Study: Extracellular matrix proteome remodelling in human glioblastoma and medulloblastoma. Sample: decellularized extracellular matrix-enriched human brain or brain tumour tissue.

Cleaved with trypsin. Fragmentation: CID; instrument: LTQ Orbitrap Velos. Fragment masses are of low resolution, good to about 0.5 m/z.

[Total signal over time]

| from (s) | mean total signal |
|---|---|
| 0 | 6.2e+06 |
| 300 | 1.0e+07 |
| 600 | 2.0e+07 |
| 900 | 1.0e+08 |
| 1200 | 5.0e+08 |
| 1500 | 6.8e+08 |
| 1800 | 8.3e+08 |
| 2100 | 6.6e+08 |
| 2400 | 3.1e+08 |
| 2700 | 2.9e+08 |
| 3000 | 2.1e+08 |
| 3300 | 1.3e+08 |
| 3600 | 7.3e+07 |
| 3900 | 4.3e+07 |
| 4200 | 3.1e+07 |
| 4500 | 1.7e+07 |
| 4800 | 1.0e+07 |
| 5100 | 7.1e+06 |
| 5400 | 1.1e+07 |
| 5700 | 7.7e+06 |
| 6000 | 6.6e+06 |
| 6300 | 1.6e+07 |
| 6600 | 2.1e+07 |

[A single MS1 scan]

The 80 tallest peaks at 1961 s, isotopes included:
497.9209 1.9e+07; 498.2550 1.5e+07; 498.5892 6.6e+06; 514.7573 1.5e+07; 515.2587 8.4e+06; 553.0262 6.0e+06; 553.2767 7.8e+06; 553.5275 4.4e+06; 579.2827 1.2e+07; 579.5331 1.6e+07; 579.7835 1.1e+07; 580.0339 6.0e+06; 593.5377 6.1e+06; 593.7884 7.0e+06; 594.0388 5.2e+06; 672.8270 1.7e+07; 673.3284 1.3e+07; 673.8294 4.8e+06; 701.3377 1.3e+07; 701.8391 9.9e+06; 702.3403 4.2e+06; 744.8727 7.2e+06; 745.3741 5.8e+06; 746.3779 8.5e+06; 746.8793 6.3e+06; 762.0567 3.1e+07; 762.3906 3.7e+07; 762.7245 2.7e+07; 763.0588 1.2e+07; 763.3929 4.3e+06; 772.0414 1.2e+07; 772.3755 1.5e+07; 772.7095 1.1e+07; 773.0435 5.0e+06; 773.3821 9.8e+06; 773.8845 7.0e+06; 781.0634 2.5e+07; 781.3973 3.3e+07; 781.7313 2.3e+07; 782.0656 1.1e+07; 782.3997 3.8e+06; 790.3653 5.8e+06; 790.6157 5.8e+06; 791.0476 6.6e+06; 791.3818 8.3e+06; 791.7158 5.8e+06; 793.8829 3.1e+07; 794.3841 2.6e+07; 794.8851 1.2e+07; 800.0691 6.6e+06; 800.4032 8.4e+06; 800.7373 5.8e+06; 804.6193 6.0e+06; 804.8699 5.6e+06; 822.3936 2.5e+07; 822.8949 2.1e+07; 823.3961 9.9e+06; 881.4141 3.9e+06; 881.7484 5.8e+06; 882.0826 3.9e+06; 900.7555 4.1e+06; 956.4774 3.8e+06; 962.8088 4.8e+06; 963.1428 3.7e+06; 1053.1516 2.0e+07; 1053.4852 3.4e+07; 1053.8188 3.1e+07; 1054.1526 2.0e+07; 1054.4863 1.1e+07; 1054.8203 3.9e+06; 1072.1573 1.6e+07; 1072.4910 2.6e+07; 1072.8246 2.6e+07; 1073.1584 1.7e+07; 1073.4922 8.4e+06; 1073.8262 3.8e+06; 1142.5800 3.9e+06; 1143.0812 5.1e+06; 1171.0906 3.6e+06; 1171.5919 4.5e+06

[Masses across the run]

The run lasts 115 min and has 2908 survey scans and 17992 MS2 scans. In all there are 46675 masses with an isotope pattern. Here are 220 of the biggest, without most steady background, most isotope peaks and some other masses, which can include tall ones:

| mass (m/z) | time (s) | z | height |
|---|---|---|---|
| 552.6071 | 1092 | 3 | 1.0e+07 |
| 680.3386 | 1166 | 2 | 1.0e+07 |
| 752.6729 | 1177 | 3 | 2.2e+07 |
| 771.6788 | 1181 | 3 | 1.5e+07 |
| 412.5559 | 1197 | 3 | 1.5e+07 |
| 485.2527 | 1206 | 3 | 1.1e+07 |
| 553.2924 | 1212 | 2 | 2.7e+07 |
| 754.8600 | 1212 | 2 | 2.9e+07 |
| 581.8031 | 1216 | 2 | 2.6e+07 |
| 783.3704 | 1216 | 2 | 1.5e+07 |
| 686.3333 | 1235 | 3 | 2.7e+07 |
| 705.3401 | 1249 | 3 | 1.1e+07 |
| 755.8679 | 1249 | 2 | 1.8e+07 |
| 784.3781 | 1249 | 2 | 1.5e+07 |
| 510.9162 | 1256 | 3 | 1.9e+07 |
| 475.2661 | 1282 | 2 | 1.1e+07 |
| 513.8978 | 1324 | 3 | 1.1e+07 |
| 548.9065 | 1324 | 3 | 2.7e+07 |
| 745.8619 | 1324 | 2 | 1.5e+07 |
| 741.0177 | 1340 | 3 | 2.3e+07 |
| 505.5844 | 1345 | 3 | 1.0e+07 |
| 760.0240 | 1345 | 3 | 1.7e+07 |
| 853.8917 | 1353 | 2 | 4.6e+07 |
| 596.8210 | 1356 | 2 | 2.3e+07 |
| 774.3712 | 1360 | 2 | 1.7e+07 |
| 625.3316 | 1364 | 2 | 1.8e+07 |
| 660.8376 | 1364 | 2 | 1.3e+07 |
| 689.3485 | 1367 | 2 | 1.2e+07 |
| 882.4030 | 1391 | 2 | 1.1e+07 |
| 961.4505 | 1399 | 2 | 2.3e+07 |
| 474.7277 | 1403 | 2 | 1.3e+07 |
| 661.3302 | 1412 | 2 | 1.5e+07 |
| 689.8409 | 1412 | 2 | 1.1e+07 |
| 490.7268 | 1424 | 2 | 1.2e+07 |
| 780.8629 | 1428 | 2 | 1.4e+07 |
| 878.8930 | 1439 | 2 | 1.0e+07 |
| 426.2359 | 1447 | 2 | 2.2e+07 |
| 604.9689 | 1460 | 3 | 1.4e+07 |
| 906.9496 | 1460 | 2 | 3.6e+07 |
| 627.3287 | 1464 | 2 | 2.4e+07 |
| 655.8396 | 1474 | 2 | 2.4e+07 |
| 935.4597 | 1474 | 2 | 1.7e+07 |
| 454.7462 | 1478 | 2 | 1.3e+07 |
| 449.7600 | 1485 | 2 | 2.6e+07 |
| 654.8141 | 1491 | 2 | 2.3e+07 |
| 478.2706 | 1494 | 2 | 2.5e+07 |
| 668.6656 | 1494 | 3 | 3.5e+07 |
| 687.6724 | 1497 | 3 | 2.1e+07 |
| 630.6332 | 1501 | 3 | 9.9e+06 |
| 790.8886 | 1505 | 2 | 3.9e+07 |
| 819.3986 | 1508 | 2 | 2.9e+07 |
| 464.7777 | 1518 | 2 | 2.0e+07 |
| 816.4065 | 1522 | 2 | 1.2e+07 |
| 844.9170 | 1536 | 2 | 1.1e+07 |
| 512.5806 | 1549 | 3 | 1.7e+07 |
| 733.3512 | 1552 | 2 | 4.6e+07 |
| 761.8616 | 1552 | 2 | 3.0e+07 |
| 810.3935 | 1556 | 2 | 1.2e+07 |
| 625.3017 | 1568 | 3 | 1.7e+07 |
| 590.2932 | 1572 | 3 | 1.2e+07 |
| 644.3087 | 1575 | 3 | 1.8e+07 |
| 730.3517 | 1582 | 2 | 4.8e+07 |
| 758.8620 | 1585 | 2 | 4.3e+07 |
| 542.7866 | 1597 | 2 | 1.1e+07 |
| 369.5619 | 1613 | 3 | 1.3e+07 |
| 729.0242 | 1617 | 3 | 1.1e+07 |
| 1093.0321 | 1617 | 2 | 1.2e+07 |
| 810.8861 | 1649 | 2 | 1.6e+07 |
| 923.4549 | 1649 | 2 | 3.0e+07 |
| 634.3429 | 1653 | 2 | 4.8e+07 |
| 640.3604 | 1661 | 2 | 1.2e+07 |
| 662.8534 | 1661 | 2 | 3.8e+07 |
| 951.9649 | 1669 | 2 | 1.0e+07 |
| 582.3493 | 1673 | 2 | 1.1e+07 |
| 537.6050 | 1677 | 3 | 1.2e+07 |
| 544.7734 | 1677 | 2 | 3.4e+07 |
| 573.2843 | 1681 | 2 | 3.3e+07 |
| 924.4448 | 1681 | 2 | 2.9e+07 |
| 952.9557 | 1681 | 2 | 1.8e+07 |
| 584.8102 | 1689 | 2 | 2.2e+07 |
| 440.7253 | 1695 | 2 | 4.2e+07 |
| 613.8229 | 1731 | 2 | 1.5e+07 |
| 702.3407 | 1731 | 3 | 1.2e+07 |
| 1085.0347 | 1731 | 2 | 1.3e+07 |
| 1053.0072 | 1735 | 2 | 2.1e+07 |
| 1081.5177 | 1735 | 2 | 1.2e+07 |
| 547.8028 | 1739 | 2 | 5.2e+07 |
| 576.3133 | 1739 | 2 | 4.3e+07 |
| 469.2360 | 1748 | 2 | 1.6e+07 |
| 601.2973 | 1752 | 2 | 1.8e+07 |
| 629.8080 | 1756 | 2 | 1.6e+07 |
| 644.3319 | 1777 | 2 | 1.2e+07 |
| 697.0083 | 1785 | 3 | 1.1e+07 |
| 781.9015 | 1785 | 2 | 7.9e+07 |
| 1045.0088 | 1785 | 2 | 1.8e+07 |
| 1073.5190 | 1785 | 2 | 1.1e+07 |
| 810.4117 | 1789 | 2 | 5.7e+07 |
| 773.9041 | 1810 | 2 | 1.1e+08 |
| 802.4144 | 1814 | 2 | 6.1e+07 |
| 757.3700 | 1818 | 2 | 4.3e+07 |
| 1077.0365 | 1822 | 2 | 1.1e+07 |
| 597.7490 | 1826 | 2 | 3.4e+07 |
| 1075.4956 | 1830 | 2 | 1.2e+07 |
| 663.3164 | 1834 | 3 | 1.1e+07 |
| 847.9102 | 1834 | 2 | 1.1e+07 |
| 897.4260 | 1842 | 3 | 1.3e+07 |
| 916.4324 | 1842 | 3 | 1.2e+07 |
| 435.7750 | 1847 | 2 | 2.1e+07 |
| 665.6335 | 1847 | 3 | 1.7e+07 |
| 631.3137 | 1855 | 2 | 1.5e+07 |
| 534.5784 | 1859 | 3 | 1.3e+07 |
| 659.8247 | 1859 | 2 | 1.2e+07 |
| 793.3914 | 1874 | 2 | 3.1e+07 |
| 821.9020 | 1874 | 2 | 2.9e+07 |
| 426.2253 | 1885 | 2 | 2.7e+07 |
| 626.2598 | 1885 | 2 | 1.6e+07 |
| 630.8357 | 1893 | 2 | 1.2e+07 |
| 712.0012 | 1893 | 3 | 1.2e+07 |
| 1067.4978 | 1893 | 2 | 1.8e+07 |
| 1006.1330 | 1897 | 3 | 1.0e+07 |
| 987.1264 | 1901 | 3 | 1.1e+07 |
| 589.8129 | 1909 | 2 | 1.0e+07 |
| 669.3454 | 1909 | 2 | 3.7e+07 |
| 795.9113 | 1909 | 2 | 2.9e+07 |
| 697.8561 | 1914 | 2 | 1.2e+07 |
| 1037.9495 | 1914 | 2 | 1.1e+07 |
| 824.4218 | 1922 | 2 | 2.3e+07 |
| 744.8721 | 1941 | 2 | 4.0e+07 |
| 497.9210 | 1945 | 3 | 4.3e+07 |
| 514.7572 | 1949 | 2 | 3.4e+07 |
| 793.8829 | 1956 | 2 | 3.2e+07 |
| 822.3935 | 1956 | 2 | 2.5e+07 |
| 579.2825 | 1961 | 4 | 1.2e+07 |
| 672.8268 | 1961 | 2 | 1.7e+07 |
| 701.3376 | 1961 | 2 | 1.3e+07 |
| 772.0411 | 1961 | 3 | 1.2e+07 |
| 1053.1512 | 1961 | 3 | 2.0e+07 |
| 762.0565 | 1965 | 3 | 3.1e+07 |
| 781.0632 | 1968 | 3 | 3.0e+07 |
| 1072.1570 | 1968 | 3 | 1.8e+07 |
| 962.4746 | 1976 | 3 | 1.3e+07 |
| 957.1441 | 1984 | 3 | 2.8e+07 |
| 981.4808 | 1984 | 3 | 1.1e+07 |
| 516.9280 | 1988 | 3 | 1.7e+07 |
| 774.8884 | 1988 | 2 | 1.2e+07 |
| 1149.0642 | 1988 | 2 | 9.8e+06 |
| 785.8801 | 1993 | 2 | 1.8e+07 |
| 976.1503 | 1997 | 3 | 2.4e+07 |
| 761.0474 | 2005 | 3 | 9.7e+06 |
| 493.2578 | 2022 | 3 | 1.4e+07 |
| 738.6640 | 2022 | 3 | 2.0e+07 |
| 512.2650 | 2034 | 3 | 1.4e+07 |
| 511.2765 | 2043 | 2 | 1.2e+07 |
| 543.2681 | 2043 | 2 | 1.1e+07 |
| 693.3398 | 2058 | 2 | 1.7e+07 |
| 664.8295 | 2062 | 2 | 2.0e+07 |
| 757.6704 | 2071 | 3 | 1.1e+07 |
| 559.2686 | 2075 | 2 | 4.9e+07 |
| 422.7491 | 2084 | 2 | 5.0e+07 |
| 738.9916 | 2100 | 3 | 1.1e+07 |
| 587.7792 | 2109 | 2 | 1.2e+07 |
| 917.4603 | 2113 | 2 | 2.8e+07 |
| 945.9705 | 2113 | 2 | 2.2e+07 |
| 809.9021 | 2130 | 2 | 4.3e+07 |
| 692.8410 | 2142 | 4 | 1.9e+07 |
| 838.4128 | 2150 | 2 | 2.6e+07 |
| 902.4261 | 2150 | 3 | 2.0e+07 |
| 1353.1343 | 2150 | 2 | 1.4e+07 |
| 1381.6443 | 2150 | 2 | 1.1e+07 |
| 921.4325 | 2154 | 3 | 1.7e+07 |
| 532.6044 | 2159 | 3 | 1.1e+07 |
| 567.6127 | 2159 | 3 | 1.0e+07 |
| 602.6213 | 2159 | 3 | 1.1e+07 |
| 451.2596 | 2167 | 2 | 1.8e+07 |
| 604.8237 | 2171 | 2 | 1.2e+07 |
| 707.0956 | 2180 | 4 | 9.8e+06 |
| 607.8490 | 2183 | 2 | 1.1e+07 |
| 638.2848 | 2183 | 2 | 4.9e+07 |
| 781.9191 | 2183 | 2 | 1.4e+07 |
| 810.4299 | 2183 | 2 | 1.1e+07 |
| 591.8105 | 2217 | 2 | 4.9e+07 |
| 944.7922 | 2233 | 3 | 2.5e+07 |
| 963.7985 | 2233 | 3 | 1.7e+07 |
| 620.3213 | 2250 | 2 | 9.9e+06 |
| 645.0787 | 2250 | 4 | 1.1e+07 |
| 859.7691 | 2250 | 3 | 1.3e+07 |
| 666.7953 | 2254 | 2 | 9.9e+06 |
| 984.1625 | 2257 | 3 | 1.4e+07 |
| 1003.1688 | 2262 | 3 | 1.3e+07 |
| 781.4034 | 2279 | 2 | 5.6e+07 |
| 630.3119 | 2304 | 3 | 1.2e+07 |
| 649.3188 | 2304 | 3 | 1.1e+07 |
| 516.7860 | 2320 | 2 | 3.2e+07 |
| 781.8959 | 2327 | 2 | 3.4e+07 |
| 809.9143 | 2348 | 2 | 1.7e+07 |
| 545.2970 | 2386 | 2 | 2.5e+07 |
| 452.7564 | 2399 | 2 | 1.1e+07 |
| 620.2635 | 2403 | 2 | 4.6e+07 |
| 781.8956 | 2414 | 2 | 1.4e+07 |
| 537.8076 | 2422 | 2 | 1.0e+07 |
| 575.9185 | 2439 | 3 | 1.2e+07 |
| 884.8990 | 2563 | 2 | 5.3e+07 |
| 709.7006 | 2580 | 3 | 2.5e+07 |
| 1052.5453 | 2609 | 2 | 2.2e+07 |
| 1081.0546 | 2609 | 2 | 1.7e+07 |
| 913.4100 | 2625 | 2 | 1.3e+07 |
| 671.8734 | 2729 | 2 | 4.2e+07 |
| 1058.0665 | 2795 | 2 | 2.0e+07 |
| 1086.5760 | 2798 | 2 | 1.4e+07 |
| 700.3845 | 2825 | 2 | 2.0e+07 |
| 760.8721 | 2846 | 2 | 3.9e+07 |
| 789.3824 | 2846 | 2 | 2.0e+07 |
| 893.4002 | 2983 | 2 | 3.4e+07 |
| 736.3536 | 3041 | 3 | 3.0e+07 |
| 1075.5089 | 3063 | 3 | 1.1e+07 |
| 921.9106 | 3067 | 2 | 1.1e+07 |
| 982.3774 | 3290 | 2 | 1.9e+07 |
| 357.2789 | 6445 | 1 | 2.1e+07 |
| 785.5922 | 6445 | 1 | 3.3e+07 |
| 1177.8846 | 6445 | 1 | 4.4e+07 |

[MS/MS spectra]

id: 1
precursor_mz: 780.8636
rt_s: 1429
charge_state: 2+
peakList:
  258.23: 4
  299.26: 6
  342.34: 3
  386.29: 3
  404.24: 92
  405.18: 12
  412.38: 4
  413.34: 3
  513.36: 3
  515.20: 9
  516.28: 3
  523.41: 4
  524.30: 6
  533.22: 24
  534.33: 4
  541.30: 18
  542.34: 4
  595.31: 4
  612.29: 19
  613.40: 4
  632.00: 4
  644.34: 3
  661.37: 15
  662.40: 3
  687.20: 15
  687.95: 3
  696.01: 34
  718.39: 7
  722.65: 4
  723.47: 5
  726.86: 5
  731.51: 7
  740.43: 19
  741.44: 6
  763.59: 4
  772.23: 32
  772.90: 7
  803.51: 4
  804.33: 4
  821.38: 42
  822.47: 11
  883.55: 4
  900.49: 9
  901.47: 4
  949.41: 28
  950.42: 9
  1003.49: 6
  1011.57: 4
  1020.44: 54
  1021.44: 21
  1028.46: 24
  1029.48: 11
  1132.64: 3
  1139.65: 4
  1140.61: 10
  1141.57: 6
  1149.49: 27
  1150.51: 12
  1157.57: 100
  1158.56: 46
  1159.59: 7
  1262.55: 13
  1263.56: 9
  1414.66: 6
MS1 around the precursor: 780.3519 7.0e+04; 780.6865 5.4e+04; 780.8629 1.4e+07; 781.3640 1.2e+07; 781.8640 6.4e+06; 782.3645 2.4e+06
Potential peptides:
1. VAQLEAQC(+57.02)QEPC(+57.02)K, 0.99
Peak assignments: [(1157.57, "b10"), (404.24, "y3"), (1020.44, "y8"), (1158.56, "b10 isotope"), (821.38, "y6"), (696.01, "y11 2+"), (772.23, "parent-H2O 2+"), (949.41, "y7"), (1149.49, "y9"), (1028.46, "b9"), (533.22, "y4"), (1021.44, "y8 isotope"), (740.43, "b7"), (612.29, "b6"), (541.30, "b5"), (661.37, "y5"), (1262.55, "y10"), (1150.51, "y9 isotope"), (405.18, "y3 isotope"), (1029.48, "b9 isotope"), (822.47, "y6 isotope"), (1140.61, "b10-NH3"), (900.49, "b8"), (515.20, "y4-H2O"), (950.42, "y7 isotope"), (1263.56, "y10 isotope"), (731.51, "y12 2+"), (524.30, "b5-NH3"), (1414.66, "b12"), (1003.49, "y8-NH3"), (741.44, "b7 isotope"), (1141.57, "b10-NH3 isotope"), (299.26, "b3"), (723.47, "b7-NH3"), (804.33, "y6-NH3"), (523.41, "b5-H2O"), (632.00, "y10 2+"), (901.47, "b8 isotope"), (542.34, "b5 isotope"), (1139.65, "b10-H2O"), (1011.57, "b9-NH3"), (412.38, "b4"), (534.33, "y4 isotope"), (613.40, "b6 isotope"), (883.55, "b8-NH3"), (595.31, "b6-NH3"), (386.29, "y3-H2O"), (513.36, "a5"), (644.34, "y5-NH3"), (662.40, "y5 isotope")]

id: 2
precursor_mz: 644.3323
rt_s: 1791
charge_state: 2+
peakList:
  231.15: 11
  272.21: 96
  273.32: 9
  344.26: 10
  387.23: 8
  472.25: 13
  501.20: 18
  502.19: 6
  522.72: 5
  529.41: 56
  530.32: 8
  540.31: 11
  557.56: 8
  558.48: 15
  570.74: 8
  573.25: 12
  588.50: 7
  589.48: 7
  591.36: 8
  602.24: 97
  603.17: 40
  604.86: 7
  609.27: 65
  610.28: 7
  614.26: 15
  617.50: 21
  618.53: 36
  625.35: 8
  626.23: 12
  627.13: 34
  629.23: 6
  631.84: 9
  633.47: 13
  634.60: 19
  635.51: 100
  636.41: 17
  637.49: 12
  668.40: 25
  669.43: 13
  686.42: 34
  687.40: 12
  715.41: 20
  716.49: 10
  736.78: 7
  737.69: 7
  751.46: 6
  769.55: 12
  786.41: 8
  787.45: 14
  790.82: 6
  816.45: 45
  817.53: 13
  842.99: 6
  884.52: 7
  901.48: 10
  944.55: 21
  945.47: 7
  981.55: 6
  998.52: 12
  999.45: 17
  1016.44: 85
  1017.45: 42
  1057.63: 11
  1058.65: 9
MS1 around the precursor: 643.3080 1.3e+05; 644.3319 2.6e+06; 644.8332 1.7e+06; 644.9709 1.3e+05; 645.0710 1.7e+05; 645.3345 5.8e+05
Potential peptides:
1. TELQTITNDPR, 0.99
Peak assignments: [(635.51, "parent-H2O 2+"), (602.24, "y5"), (272.21, "y2"), (1016.44, "b9"), (529.41, "y9 2+"), (816.45, "y7"), (1017.45, "b9 isotope"), (603.17, "y5 isotope"), (686.42, "b6"), (668.40, "b6-H2O"), (944.55, "y8"), (715.41, "y6"), (501.20, "y4"), (999.45, "b9-NH3"), (787.45, "b7"), (669.43, "b6-H2O isotope"), (472.25, "b4"), (817.53, "y7 isotope"), (998.52, "b9-H2O"), (573.25, "b5"), (687.40, "b6 isotope"), (231.15, "b2"), (1057.63, "y9"), (901.48, "b8"), (344.26, "b3"), (716.49, "y6 isotope"), (1058.65, "y9 isotope"), (387.23, "y3"), (945.47, "y8 isotope"), (884.52, "b8-NH3"), (502.19, "y4 isotope")]

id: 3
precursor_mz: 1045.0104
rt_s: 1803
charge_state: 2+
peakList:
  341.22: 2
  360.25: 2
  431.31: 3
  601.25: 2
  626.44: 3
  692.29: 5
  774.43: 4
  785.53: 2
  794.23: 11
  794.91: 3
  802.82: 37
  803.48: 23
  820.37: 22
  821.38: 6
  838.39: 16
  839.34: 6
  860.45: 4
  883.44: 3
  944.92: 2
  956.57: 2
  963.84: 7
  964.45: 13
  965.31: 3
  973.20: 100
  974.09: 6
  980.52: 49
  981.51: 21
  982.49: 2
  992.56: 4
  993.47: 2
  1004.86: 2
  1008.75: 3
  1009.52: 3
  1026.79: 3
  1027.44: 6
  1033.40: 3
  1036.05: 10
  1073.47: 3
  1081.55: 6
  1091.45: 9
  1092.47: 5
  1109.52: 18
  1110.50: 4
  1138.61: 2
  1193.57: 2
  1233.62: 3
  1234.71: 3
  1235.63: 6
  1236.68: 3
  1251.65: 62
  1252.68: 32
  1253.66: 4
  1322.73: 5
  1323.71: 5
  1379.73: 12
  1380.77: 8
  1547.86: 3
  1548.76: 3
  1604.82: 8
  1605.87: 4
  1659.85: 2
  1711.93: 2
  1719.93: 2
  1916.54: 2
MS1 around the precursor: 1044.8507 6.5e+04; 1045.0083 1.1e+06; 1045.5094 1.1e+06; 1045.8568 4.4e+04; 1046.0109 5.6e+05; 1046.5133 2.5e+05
Potential peptides:
1. GSPGADGPAGAP(+15.99)GTPGPQGIAGQR, 0.90
Peak assignments: [(973.20, "y22 2+"), (1251.65, "y13"), (980.52, "y10"), (802.82, "y18 2+"), (1252.68, "y13 isotope"), (820.37, "b11-H2O"), (981.51, "y10 isotope"), (1109.52, "b14"), (838.39, "b11"), (964.45, "y22-H2O 2+ or y22-NH3 2+"), (1379.73, "y15"), (1036.05, "parent-H2O 2+"), (1091.45, "b14-H2O"), (1604.82, "y18"), (1380.77, "y15 isotope"), (1235.63, "a16"), (839.34, "b11 isotope"), (1081.55, "y11"), (1322.73, "y14"), (1323.71, "y14 isotope"), (692.29, "b9-H2O"), (1110.50, "b14 isotope"), (1605.87, "y18 isotope"), (774.43, "y17 2+"), (860.45, "y19 2+"), (1547.86, "y17"), (431.31, "y4"), (1234.71, "y13-NH3"), (1233.62, "y13-H2O"), (626.44, "y13 2+"), (1548.76, "y17 isotope"), (883.44, "y9"), (1138.61, "y12"), (601.25, "y6"), (360.25, "y3"), (1711.93, "b21-H2O"), (1719.93, "y19")]

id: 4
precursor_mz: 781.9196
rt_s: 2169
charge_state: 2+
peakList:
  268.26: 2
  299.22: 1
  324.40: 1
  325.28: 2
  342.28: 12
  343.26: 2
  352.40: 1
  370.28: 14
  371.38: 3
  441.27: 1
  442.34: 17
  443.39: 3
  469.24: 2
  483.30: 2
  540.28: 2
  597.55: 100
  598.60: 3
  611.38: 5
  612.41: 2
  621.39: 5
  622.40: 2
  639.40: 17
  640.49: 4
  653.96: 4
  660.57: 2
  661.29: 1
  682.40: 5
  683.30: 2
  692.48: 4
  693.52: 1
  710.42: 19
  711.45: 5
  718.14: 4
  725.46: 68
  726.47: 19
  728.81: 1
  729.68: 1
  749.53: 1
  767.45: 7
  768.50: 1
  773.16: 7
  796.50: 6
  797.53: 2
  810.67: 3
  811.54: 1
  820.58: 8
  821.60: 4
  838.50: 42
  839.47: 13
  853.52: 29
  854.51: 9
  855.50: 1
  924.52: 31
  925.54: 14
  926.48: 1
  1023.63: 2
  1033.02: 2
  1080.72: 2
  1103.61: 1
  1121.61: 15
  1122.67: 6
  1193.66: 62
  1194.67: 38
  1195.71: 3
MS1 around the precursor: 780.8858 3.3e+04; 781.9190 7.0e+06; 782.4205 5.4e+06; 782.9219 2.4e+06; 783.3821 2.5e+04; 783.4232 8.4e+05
Potential peptides:
1. GAAGLP(+15.99)GVAGAP(+15.99)GLP(+15.99)GPR, 0.70
Peak assignments: [(597.55, "y13 2+"), (725.46, "y7"), (1193.66, "y13"), (838.50, "b11"), (1194.67, "y13 isotope"), (924.52, "y10"), (853.52, "y9"), (726.47, "y7 isotope"), (710.42, "b9"), (442.34, "y4"), (639.40, "b8"), (1121.61, "b14"), (925.54, "y10 isotope"), (370.28, "b5"), (839.47, "b11 isotope"), (342.28, "a5"), (854.51, "y9 isotope"), (820.58, "b11-H2O"), (767.45, "b10"), (773.16, "parent-H2O 2+"), (1122.67, "b14 isotope"), (796.50, "y8"), (611.38, "a8"), (711.45, "b9 isotope"), (621.39, "b8-H2O"), (718.14, "y16 2+"), (640.49, "b8 isotope"), (821.60, "b11-H2O isotope"), (692.48, "b9-H2O"), (653.96, "y14 2+"), (443.39, "y4 isotope"), (371.38, "b5 isotope"), (1080.72, "y12"), (612.41, "y6"), (797.53, "y8 isotope"), (1023.63, "y11"), (540.28, "b7"), (622.40, "b8-H2O isotope"), (768.50, "b10 isotope"), (693.52, "b9-H2O isotope"), (1103.61, "b14-H2O")]

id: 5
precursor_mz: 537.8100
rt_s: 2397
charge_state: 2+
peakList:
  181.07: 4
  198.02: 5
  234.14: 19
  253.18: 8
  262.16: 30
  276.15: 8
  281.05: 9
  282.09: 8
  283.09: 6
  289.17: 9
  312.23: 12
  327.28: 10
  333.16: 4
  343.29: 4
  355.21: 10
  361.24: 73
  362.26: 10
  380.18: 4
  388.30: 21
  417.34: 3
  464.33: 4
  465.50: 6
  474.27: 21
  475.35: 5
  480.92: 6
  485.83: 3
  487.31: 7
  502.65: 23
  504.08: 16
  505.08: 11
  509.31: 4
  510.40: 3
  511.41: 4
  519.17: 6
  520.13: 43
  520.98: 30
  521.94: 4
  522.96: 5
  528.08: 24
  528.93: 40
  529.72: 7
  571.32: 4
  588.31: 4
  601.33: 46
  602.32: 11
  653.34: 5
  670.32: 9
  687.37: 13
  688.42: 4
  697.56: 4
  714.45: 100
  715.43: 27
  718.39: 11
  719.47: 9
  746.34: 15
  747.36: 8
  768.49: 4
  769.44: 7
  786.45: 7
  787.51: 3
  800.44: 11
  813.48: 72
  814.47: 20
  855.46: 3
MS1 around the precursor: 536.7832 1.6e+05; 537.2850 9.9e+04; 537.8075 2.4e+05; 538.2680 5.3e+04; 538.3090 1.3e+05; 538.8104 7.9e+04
Potential peptides:
1. NFVINVVNR, 0.99
Peak assignments: [(714.45, "y6"), (361.24, "b3"), (813.48, "y7"), (601.33, "y5"), (528.93, "parent-H2O 2+"), (262.16, "b2"), (715.43, "y6 isotope"), (388.30, "y3"), (474.27, "b4"), (814.47, "y7 isotope"), (234.14, "a2"), (687.37, "b6"), (602.32, "y5 isotope"), (362.26, "b3 isotope"), (289.17, "y2"), (670.32, "b6-NH3"), (487.31, "y4"), (786.45, "b7"), (769.44, "b7-NH3"), (480.92, "y8 2+"), (475.35, "b4 isotope"), (588.31, "b5"), (688.42, "b6 isotope"), (768.49, "b7-H2O"), (333.16, "a3"), (571.32, "b5-NH3"), (343.29, "b3-H2O"), (787.51, "b7 isotope")]

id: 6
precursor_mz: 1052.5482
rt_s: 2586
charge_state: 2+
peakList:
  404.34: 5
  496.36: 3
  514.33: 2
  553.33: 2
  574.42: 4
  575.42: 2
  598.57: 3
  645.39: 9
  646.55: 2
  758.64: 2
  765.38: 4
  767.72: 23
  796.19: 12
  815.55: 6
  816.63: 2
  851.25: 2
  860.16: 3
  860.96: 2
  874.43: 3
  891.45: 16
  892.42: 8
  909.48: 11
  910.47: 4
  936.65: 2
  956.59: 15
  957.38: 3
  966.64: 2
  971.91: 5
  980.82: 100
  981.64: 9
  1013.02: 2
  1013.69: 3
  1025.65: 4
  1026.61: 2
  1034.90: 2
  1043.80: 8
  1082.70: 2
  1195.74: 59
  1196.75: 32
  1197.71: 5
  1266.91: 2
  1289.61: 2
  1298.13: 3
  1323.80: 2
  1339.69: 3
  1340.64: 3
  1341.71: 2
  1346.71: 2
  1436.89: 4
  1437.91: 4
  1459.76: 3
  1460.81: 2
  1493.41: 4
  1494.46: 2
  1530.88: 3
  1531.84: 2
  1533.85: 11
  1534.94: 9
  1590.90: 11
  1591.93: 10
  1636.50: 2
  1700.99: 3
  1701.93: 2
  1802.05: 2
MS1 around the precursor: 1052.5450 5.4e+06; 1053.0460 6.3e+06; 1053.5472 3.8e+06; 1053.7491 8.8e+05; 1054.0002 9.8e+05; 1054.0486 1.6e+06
Potential peptides:
1. GSP(+15.99)GAQGPP(+15.99)GAP(+15.99)GPLGIAGITGAR, 0.70
Peak assignments: [(980.82, "y22 2+"), (1195.74, "y13"), (1196.75, "y13 isotope"), (767.72, "y17 2+"), (891.45, "b11-H2O"), (796.19, "y18 2+"), (1533.85, "y17"), (1590.90, "y18"), (909.48, "b11"), (1591.93, "y18 isotope"), (645.39, "y7"), (1534.94, "y17 isotope"), (1043.80, "parent-H2O 2+"), (815.55, "y9"), (404.34, "y4"), (1025.65, "y11"), (574.42, "y6"), (1436.89, "y16"), (910.47, "b11 isotope"), (1437.91, "y16 isotope"), (860.16, "y19 2+"), (1459.76, "b17"), (496.36, "b6-H2O"), (1530.88, "b18"), (598.57, "y13 2+"), (1460.81, "b17 isotope"), (1026.61, "y11 isotope"), (1802.05, "b21"), (1082.70, "y12"), (514.33, "b6"), (553.33, "b7-H2O"), (1323.80, "y15"), (646.55, "y7 isotope"), (1531.84, "b18 isotope"), (816.63, "y9 isotope"), (1289.61, "b15"), (1346.71, "b16")]

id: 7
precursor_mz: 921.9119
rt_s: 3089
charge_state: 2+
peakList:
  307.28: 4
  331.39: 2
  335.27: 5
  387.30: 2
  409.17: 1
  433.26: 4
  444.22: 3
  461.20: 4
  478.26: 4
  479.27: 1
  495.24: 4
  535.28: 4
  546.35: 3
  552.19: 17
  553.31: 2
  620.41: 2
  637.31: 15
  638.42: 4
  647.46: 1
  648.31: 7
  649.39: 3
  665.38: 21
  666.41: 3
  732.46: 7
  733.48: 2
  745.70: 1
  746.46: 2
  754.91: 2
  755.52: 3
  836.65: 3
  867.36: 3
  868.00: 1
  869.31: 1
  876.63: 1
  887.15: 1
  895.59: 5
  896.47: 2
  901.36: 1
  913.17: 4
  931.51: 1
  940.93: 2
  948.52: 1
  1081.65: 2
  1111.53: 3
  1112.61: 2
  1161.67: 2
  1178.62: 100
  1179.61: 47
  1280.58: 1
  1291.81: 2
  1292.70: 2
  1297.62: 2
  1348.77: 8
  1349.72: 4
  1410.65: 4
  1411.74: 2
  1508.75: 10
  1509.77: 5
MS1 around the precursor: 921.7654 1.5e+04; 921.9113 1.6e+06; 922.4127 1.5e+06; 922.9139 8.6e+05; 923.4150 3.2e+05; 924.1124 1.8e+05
Potential peptides:
1. (+57.02)-NYC(+57.02)GLPGEYWLGNDK, 0.75
Peak assignments: [(1178.62, "y10"), (1179.61, "y10 isotope"), (665.38, "b5"), (552.19, "b4"), (637.31, "a5"), (1508.75, "y13"), (1348.77, "y12"), (648.31, "b5-NH3"), (732.46, "y6"), (895.59, "y7"), (1509.77, "y13 isotope"), (335.27, "b2"), (1410.65, "b11"), (307.28, "a2"), (1349.72, "y12 isotope"), (535.28, "b4-NH3"), (495.24, "b3"), (478.26, "b3-NH3"), (433.26, "y4"), (913.17, "parent-H2O 2+"), (546.35, "y5"), (666.41, "b5 isotope"), (1111.53, "b9"), (836.65, "y14 2+"), (649.39, "b5-NH3 isotope"), (553.31, "b4 isotope"), (896.47, "y7 isotope"), (1291.81, "y11"), (733.48, "y6 isotope"), (1297.62, "b10"), (1411.74, "b11 isotope"), (1292.70, "y11 isotope"), (1112.61, "b9 isotope"), (1280.58, "b10-NH3"), (479.27, "b3-NH3 isotope")]

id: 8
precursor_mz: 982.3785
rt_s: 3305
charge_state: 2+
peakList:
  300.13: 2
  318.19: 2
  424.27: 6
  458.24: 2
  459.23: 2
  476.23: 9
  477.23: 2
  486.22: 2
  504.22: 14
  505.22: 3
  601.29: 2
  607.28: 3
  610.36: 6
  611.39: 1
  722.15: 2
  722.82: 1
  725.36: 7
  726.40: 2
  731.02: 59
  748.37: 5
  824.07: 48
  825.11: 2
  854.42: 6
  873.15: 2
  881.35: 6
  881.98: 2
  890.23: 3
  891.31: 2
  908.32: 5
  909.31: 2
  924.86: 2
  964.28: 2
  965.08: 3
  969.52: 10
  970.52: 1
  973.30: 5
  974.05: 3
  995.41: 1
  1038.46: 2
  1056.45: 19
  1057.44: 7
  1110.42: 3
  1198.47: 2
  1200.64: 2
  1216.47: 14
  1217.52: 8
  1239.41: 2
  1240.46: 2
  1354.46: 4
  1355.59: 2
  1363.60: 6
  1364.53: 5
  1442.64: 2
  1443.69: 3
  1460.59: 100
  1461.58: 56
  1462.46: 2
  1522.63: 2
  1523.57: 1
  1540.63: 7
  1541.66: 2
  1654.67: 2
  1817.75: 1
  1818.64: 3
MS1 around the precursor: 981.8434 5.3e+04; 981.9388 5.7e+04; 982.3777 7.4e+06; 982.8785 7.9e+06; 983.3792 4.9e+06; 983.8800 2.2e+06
Potential peptides:
1. DSDWPFC(+57.02)SDEDWNYK, 0.99
Peak assignments: [(1460.59, "y11"), (731.02, "y11 2+"), (1461.58, "y11 isotope"), (824.07, "y12 2+"), (1056.45, "y8"), (504.22, "b4"), (1216.47, "y9"), (969.52, "y7"), (476.23, "a4"), (1217.52, "y9 isotope"), (725.36, "y5"), (1540.63, "b12"), (1057.44, "y8 isotope"), (854.42, "y6"), (1363.60, "y10"), (610.36, "y4"), (424.27, "y3"), (881.35, "y13 2+"), (908.32, "b7"), (748.37, "b6"), (1364.53, "y10 isotope"), (1354.46, "b11"), (1110.42, "b9"), (505.22, "b4 isotope"), (1443.69, "y11-NH3"), (890.23, "b7-H2O"), (1239.41, "b10"), (601.29, "b5"), (909.31, "b7 isotope"), (1541.66, "b12 isotope"), (924.86, "y14 2+"), (486.22, "b4-H2O"), (318.19, "b3"), (1654.67, "b13"), (1038.46, "y8-H2O"), (1522.63, "b12-H2O"), (1442.64, "y11-H2O"), (1198.47, "y9-H2O"), (300.13, "b3-H2O"), (1355.59, "b11 isotope"), (1240.46, "b10 isotope"), (726.40, "y5 isotope"), (611.39, "y4 isotope"), (1817.75, "b14"), (970.52, "y7 isotope"), (995.41, "b8")]

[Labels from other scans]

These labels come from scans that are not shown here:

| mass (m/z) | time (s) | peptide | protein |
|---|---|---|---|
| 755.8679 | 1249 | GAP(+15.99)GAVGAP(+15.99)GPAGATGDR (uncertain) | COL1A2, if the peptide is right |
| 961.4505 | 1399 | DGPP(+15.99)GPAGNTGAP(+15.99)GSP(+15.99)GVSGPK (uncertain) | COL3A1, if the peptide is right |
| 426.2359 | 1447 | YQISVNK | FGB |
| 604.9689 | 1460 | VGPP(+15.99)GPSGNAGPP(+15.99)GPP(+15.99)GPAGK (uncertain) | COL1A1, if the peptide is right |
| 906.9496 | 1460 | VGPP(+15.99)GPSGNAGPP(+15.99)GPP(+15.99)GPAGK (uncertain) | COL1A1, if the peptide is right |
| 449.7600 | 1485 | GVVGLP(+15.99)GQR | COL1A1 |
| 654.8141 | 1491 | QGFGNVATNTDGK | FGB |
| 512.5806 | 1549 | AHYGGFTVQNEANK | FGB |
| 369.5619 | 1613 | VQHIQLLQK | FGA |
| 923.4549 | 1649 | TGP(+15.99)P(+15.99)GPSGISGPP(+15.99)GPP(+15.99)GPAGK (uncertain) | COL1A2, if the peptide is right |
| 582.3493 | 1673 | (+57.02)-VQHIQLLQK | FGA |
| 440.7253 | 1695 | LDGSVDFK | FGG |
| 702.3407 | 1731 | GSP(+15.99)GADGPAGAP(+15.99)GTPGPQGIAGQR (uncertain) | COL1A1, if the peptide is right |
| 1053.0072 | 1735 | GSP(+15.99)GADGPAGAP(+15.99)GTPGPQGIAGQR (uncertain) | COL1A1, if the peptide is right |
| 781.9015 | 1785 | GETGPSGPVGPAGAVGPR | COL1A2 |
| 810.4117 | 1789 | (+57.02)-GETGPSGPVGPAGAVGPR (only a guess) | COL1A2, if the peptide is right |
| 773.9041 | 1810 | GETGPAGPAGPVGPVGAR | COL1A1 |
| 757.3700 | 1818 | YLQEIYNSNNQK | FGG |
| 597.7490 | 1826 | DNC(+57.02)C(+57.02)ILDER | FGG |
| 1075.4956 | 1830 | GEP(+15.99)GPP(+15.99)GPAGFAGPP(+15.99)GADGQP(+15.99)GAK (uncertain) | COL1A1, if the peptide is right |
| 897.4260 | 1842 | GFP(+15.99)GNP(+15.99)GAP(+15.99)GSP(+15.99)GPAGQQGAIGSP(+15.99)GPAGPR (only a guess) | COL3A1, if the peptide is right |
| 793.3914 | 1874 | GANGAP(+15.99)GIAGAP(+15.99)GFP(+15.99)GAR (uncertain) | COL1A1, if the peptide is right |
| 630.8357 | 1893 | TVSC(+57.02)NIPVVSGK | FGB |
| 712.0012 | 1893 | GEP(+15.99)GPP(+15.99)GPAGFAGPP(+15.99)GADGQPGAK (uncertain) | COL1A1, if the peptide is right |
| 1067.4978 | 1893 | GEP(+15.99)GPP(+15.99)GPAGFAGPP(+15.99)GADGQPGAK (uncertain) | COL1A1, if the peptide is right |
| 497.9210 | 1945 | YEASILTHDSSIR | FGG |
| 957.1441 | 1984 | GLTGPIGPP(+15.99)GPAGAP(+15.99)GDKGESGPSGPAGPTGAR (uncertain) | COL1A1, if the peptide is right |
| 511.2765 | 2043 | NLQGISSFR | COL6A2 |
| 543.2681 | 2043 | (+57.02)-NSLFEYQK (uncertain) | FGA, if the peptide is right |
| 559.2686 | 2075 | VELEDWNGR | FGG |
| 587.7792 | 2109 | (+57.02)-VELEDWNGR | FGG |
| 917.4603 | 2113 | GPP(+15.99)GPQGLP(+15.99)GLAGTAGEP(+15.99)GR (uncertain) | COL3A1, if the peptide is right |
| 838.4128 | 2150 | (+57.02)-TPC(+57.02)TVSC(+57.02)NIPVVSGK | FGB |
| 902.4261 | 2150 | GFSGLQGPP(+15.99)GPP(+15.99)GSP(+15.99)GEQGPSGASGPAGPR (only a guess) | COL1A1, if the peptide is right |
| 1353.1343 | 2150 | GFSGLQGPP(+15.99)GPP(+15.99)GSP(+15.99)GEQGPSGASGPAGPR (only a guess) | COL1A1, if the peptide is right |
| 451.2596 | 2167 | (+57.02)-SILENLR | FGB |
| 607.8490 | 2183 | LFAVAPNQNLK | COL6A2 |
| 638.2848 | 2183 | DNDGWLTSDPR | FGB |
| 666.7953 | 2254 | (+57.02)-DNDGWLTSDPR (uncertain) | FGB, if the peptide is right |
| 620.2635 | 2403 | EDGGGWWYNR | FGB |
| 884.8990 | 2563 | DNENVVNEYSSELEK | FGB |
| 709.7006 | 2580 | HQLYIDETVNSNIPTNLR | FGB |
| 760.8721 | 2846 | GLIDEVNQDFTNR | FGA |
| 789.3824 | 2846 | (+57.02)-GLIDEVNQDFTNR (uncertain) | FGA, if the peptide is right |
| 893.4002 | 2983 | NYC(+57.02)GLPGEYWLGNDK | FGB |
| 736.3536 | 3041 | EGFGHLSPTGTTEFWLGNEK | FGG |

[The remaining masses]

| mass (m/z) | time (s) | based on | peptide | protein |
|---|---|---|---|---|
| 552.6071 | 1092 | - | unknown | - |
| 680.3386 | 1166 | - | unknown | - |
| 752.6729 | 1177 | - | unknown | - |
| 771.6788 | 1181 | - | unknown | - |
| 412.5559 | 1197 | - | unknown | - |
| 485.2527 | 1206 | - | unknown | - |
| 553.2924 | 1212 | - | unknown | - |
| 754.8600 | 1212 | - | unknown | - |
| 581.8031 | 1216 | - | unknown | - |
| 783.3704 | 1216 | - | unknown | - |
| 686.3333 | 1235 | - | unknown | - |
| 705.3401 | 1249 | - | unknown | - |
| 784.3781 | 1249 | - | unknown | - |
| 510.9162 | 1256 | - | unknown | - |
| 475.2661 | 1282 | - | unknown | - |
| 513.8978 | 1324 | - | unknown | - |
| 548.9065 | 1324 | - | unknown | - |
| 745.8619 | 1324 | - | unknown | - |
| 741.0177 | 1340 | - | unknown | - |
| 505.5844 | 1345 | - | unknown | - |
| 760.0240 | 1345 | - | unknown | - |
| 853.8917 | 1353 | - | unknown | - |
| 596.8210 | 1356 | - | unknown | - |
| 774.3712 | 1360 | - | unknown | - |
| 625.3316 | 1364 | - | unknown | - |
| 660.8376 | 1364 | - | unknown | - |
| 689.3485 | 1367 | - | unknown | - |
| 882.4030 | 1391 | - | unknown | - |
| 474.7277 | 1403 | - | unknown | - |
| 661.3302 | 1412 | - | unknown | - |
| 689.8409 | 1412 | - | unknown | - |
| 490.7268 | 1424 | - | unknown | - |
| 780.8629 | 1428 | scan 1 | VAQLEAQC(+57.02)QEPC(+57.02)K | FGG |
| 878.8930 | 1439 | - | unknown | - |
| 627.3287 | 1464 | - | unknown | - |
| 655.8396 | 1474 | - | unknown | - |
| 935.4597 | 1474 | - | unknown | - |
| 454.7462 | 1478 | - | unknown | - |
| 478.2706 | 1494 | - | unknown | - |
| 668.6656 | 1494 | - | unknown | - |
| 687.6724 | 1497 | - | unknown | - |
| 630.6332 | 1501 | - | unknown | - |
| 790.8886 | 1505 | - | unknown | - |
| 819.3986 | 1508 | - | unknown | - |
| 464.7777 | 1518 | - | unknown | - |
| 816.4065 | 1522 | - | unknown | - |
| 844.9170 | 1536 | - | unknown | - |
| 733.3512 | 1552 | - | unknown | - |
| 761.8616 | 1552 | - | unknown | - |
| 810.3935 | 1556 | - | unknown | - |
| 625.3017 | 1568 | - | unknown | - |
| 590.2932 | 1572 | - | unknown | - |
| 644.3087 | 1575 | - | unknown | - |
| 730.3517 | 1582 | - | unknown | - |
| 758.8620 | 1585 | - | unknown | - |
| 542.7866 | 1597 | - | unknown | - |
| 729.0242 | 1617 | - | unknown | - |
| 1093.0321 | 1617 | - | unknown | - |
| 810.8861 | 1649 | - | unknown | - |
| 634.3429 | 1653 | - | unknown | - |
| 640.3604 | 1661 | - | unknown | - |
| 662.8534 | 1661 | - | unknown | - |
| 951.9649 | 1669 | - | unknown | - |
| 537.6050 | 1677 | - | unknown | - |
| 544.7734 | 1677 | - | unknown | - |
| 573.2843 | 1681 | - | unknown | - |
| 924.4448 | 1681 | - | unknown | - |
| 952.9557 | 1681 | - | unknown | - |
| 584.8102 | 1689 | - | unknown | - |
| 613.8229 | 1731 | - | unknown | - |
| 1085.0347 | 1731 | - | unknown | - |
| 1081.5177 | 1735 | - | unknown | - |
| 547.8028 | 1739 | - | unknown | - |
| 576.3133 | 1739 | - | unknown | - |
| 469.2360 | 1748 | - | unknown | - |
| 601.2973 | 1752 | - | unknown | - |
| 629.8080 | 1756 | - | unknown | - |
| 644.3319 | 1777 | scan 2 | TELQTITNDPR | COL6A3 |
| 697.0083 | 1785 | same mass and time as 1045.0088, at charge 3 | GSPGADGPAGAP(+15.99)GTPGPQGIAGQR | COL1A1 |
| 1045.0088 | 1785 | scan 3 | GSPGADGPAGAP(+15.99)GTPGPQGIAGQR | COL1A1 |
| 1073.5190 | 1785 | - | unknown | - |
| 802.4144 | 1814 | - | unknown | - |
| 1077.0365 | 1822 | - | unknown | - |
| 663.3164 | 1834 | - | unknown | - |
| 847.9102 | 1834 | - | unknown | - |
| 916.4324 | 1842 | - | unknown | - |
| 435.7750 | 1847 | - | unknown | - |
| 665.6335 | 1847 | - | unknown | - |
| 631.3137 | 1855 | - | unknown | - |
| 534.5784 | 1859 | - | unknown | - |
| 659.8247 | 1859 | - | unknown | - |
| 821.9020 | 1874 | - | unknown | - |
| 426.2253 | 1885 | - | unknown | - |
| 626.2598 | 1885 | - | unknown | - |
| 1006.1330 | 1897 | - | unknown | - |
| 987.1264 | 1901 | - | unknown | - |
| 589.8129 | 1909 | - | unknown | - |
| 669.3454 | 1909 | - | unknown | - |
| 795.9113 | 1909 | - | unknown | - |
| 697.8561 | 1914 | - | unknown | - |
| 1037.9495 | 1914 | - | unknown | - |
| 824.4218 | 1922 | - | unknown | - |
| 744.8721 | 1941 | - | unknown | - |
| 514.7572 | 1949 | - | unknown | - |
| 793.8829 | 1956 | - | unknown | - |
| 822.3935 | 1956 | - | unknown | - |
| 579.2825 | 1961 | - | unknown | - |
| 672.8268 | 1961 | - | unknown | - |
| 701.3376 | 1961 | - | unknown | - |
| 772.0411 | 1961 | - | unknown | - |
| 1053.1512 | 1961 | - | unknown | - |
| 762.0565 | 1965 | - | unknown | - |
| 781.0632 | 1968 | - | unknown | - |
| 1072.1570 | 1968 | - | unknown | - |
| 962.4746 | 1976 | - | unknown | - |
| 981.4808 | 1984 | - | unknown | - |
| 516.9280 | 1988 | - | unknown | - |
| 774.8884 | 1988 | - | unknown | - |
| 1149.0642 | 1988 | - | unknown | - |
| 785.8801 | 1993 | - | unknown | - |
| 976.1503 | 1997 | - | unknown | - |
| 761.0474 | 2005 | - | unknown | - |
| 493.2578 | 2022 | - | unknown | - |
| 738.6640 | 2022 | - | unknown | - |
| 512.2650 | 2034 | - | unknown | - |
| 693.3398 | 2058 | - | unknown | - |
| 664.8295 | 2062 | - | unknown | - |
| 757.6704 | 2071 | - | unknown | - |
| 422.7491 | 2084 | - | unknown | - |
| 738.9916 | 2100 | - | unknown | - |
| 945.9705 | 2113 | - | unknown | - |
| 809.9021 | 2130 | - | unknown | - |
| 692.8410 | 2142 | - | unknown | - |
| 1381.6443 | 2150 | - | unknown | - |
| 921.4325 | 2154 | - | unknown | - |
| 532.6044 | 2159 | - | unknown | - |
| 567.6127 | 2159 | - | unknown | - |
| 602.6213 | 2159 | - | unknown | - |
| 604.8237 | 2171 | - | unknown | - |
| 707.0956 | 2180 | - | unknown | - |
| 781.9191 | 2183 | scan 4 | GAAGLP(+15.99)GVAGAP(+15.99)GLP(+15.99)GPR (uncertain) | COL1A2, if the peptide is right |
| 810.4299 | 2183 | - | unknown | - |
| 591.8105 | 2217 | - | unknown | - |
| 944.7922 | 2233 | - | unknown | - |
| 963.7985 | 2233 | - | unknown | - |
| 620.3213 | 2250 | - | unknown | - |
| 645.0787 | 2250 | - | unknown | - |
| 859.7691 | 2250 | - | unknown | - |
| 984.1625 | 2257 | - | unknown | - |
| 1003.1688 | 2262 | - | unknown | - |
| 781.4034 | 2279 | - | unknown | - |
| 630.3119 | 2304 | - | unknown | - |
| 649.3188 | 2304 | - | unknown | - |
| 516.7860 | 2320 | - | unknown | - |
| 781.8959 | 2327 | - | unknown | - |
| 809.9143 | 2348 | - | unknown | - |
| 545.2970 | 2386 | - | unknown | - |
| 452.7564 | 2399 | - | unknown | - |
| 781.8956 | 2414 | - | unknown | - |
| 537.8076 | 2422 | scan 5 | NFVINVVNR | COL6A2 |
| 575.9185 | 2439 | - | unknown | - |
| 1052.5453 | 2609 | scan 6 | GSP(+15.99)GAQGPP(+15.99)GAP(+15.99)GPLGIAGITGAR (uncertain) | COL3A1, if the peptide is right |
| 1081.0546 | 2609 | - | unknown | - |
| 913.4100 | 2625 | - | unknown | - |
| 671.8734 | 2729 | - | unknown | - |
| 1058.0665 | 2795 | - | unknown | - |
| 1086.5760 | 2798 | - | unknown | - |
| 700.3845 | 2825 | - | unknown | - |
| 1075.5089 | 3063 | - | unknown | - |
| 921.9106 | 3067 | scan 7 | (+57.02)-NYC(+57.02)GLPGEYWLGNDK (uncertain) | FGB, if the peptide is right |
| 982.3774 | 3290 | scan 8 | DSDWPFC(+57.02)SDEDWNYK | FGA |
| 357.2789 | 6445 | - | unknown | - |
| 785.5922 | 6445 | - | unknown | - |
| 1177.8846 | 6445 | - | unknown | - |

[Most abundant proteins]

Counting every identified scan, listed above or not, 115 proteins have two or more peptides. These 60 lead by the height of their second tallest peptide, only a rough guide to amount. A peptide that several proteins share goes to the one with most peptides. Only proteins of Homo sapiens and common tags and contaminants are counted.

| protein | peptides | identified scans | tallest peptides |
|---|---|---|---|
| Fibrinogen beta chain (FGB, P02675) | 39 | 120 | 5.3e+07 4.9e+07 4.6e+07 |
| Fibrinogen gamma chain (FGG, P02679) | 34 | 156 | 4.9e+07 4.3e+07 4.3e+07 |
| Collagen alpha-1(I) chain (COL1A1, P02452) | 23 | 59 | 1.1e+08 3.4e+07 3.1e+07 |
| Collagen alpha-2(I) chain (COL1A2, P08123) | 14 | 24 | 7.9e+07 3.0e+07 1.8e+07 |
| Collagen alpha-1(III) chain (COL3A1, P02461) | 17 | 29 | 2.8e+07 2.3e+07 2.2e+07 |
| Fibrinogen alpha chain (FGA, P02671) | 17 | 70 | 3.9e+07 1.9e+07 1.3e+07 |
| Collagen alpha-2(VI) chain (COL6A2, P12110) | 16 | 47 | 1.2e+07 1.1e+07 1.0e+07 |
| Trypsin (P00761, Sus scrofa), a common contaminant | 4 | 18 | 2.2e+07 9.3e+06 6.3e+06 |
| Collagen alpha-3(VI) chain (COL6A3, P12111) | 78 | 239 | 1.2e+07 8.1e+06 7.6e+06 |
| Collagen alpha-2(IV) chain (COL4A2, P08572) | 11 | 21 | 7.4e+06 7.0e+06 4.1e+06 |
| Collagen alpha-1(VI) chain (COL6A1, P12109) | 28 | 97 | 7.6e+06 6.4e+06 6.3e+06 |
| Periostin (POSTN, Q15063) | 29 | 88 | 5.7e+06 5.4e+06 4.5e+06 |
| Glial fibrillary acidic protein (GFAP, P14136) | 18 | 52 | 4.8e+06 4.5e+06 4.2e+06 |
| Tubulin alpha-1A chain (TUBA1A, Q71U36) (or a close relative) | 14 | 34 | 5.2e+06 3.9e+06 3.9e+06 |
| Actin, cytoplasmic 2 (ACTG1, P63261) (or a close relative) | 10 | 16 | 7.4e+06 2.7e+06 2.5e+06 |
| Basement membrane-specific heparan sulfate proteoglycan core protein (HSPG2, P98160) | 42 | 54 | 3.4e+06 2.1e+06 1.6e+06 |
| Collagen alpha-1(IV) chain (COL4A1, P02462) | 10 | 15 | 5.3e+06 2.0e+06 1.8e+06 |
| Fibronectin (FN1, P02751) | 40 | 64 | 1.9e+06 1.9e+06 1.6e+06 |
| Fibrillin-1 (FBN1, P35555) | 27 | 43 | 2.4e+06 1.8e+06 1.7e+06 |
| Tubulin beta-2A chain (TUBB2A, Q13885) (or a close relative) | 13 | 31 | 2.0e+06 1.4e+06 1.1e+06 |
| Vimentin (VIM, P08670) | 10 | 16 | 2.7e+06 1.4e+06 1.3e+06 |
| Tubulin alpha-1B chain (TUBA1B, P68363) (or a close relative) | 2 | 9 | 1.3e+06 1.0e+06 |
| Clusterin (CLU, P10909) | 5 | 9 | 1.0e+06 9.1e+05 8.1e+05 |
| Tubulin beta chain (TUBB, P07437) | 4 | 6 | 1.7e+06 8.0e+05 4.8e+05 |
| Histone H4 (H4C1, P62805) | 2 | 3 | 8.7e+05 7.5e+05 |
| Transforming growth factor-beta-induced protein ig-h3 (TGFBI, Q15582) | 13 | 22 | 1.1e+06 7.2e+05 7.0e+05 |
| Pyruvate kinase PKM (PKM, P14618) | 11 | 16 | 8.0e+05 6.7e+05 3.0e+05 |
| Elongation factor 1-alpha 1 (EEF1A1, P68104) (or a close relative) | 4 | 7 | 1.5e+06 6.5e+05 2.0e+05 |
| Glyceraldehyde-3-phosphate dehydrogenase (GAPDH, P04406) | 3 | 6 | 6.8e+05 5.7e+05 2.3e+05 |
| Pentraxin-related protein PTX3 (PTX3, P26022) | 4 | 7 | 5.2e+05 4.7e+05 3.4e+05 |
| Hemoglobin subunit beta (HBB, P68871) | 6 | 8 | 5.8e+05 4.5e+05 4.4e+05 |
| Band 3 anion transport protein (SLC4A1, P02730) | 6 | 7 | 4.2e+05 4.0e+05 3.1e+05 |
| Collagen alpha-2(V) chain (COL5A2, P05997) | 3 | 4 | 1.9e+06 4.0e+05 9.9e+04 |
| Filamin-A (FLNA, P21333) | 9 | 12 | 3.9e+05 3.7e+05 3.3e+05 |
| Dihydropyrimidinase-related protein 2 (DPYSL2, Q16555) | 5 | 8 | 3.9e+05 3.7e+05 3.6e+05 |
| Albumin (ALB, P02768) | 5 | 6 | 3.6e+05 3.4e+05 1.3e+05 |
| Myosin-9 (MYH9, P35579) | 16 | 21 | 1.1e+06 3.0e+05 2.9e+05 |
| Collagen alpha-1(XII) chain (COL12A1, Q99715) | 16 | 18 | 4.5e+05 2.8e+05 2.4e+05 |
| Alpha-crystallin B chain (CRYAB, P02511) | 3 | 3 | 3.2e+05 2.7e+05 5.0e+04 |
| EMILIN-1 (EMILIN1, Q9Y6C2) | 9 | 9 | 2.9e+05 2.5e+05 2.4e+05 |
| Hemoglobin subunit alpha (HBA1, P69905) | 5 | 6 | 3.2e+05 2.4e+05 1.4e+05 |
| Heat shock cognate 71 kDa protein (HSPA8, P11142) | 3 | 3 | 2.6e+05 2.4e+05 0 |
| Collagen alpha-3(V) chain (COL5A3, P25940) | 6 | 7 | 1.2e+06 2.2e+05 1.9e+05 |
| Sorcin (SRI, P30626) | 3 | 3 | 8.3e+05 2.2e+05 1.7e+05 |
| EGF-containing fibulin-like extracellular matrix protein 1 (EFEMP1, Q12805) | 5 | 5 | 2.7e+05 2.1e+05 9.1e+04 |
| Alpha-actinin-1 (ACTN1, P12814) | 8 | 13 | 3.2e+05 1.9e+05 1.7e+05 |
| Protein-glutamine gamma-glutamyltransferase 2 (TGM2, P21980) | 6 | 6 | 2.5e+05 1.9e+05 1.7e+05 |
| Tenascin (TNC, P24821) | 9 | 12 | 2.4e+05 1.6e+05 1.5e+05 |
| Heat shock protein HSP 90-beta (HSP90AB1, P08238) | 3 | 3 | 2.0e+05 1.6e+05 1.0e+05 |
| Laminin subunit gamma-1 (LAMC1, P11047) | 7 | 7 | 4.2e+05 1.5e+05 1.5e+05 |
| Talin-1 (TLN1, Q9Y490) | 6 | 7 | 2.4e+05 1.5e+05 1.2e+05 |
| Nicotinamide phosphoribosyltransferase (NAMPT, P43490) | 4 | 4 | 1.8e+05 1.5e+05 1.2e+05 |
| Heterogeneous nuclear ribonucleoprotein K (HNRNPK, P61978) | 5 | 6 | 1.8e+05 1.4e+05 7.7e+04 |
| Immunoglobulin kappa constant (IGKC, P01834) (or a close relative) | 3 | 6 | 1.9e+05 1.4e+05 8.1e+04 |
| Nidogen-1 (NID1, P14543) | 3 | 4 | 2.1e+05 1.4e+05 9.5e+04 |
| Peroxiredoxin-1 (PRDX1, Q06830) | 3 | 3 | 2.9e+05 1.4e+05 4.1e+04 |
| Inter-alpha-trypsin inhibitor heavy chain H1 (ITIH1, P19827) | 5 | 6 | 2.3e+05 1.3e+05 6.4e+04 |
| Laminin subunit alpha-5 (LAMA5, O15230) | 4 | 4 | 1.4e+05 1.3e+05 4.5e+04 |
| Elastin (ELN, P15502) | 2 | 2 | 1.9e+05 1.3e+05 |
| Moesin (MSN, P26038) | 3 | 3 | 2.5e+05 1.2e+05 3.1e+04 |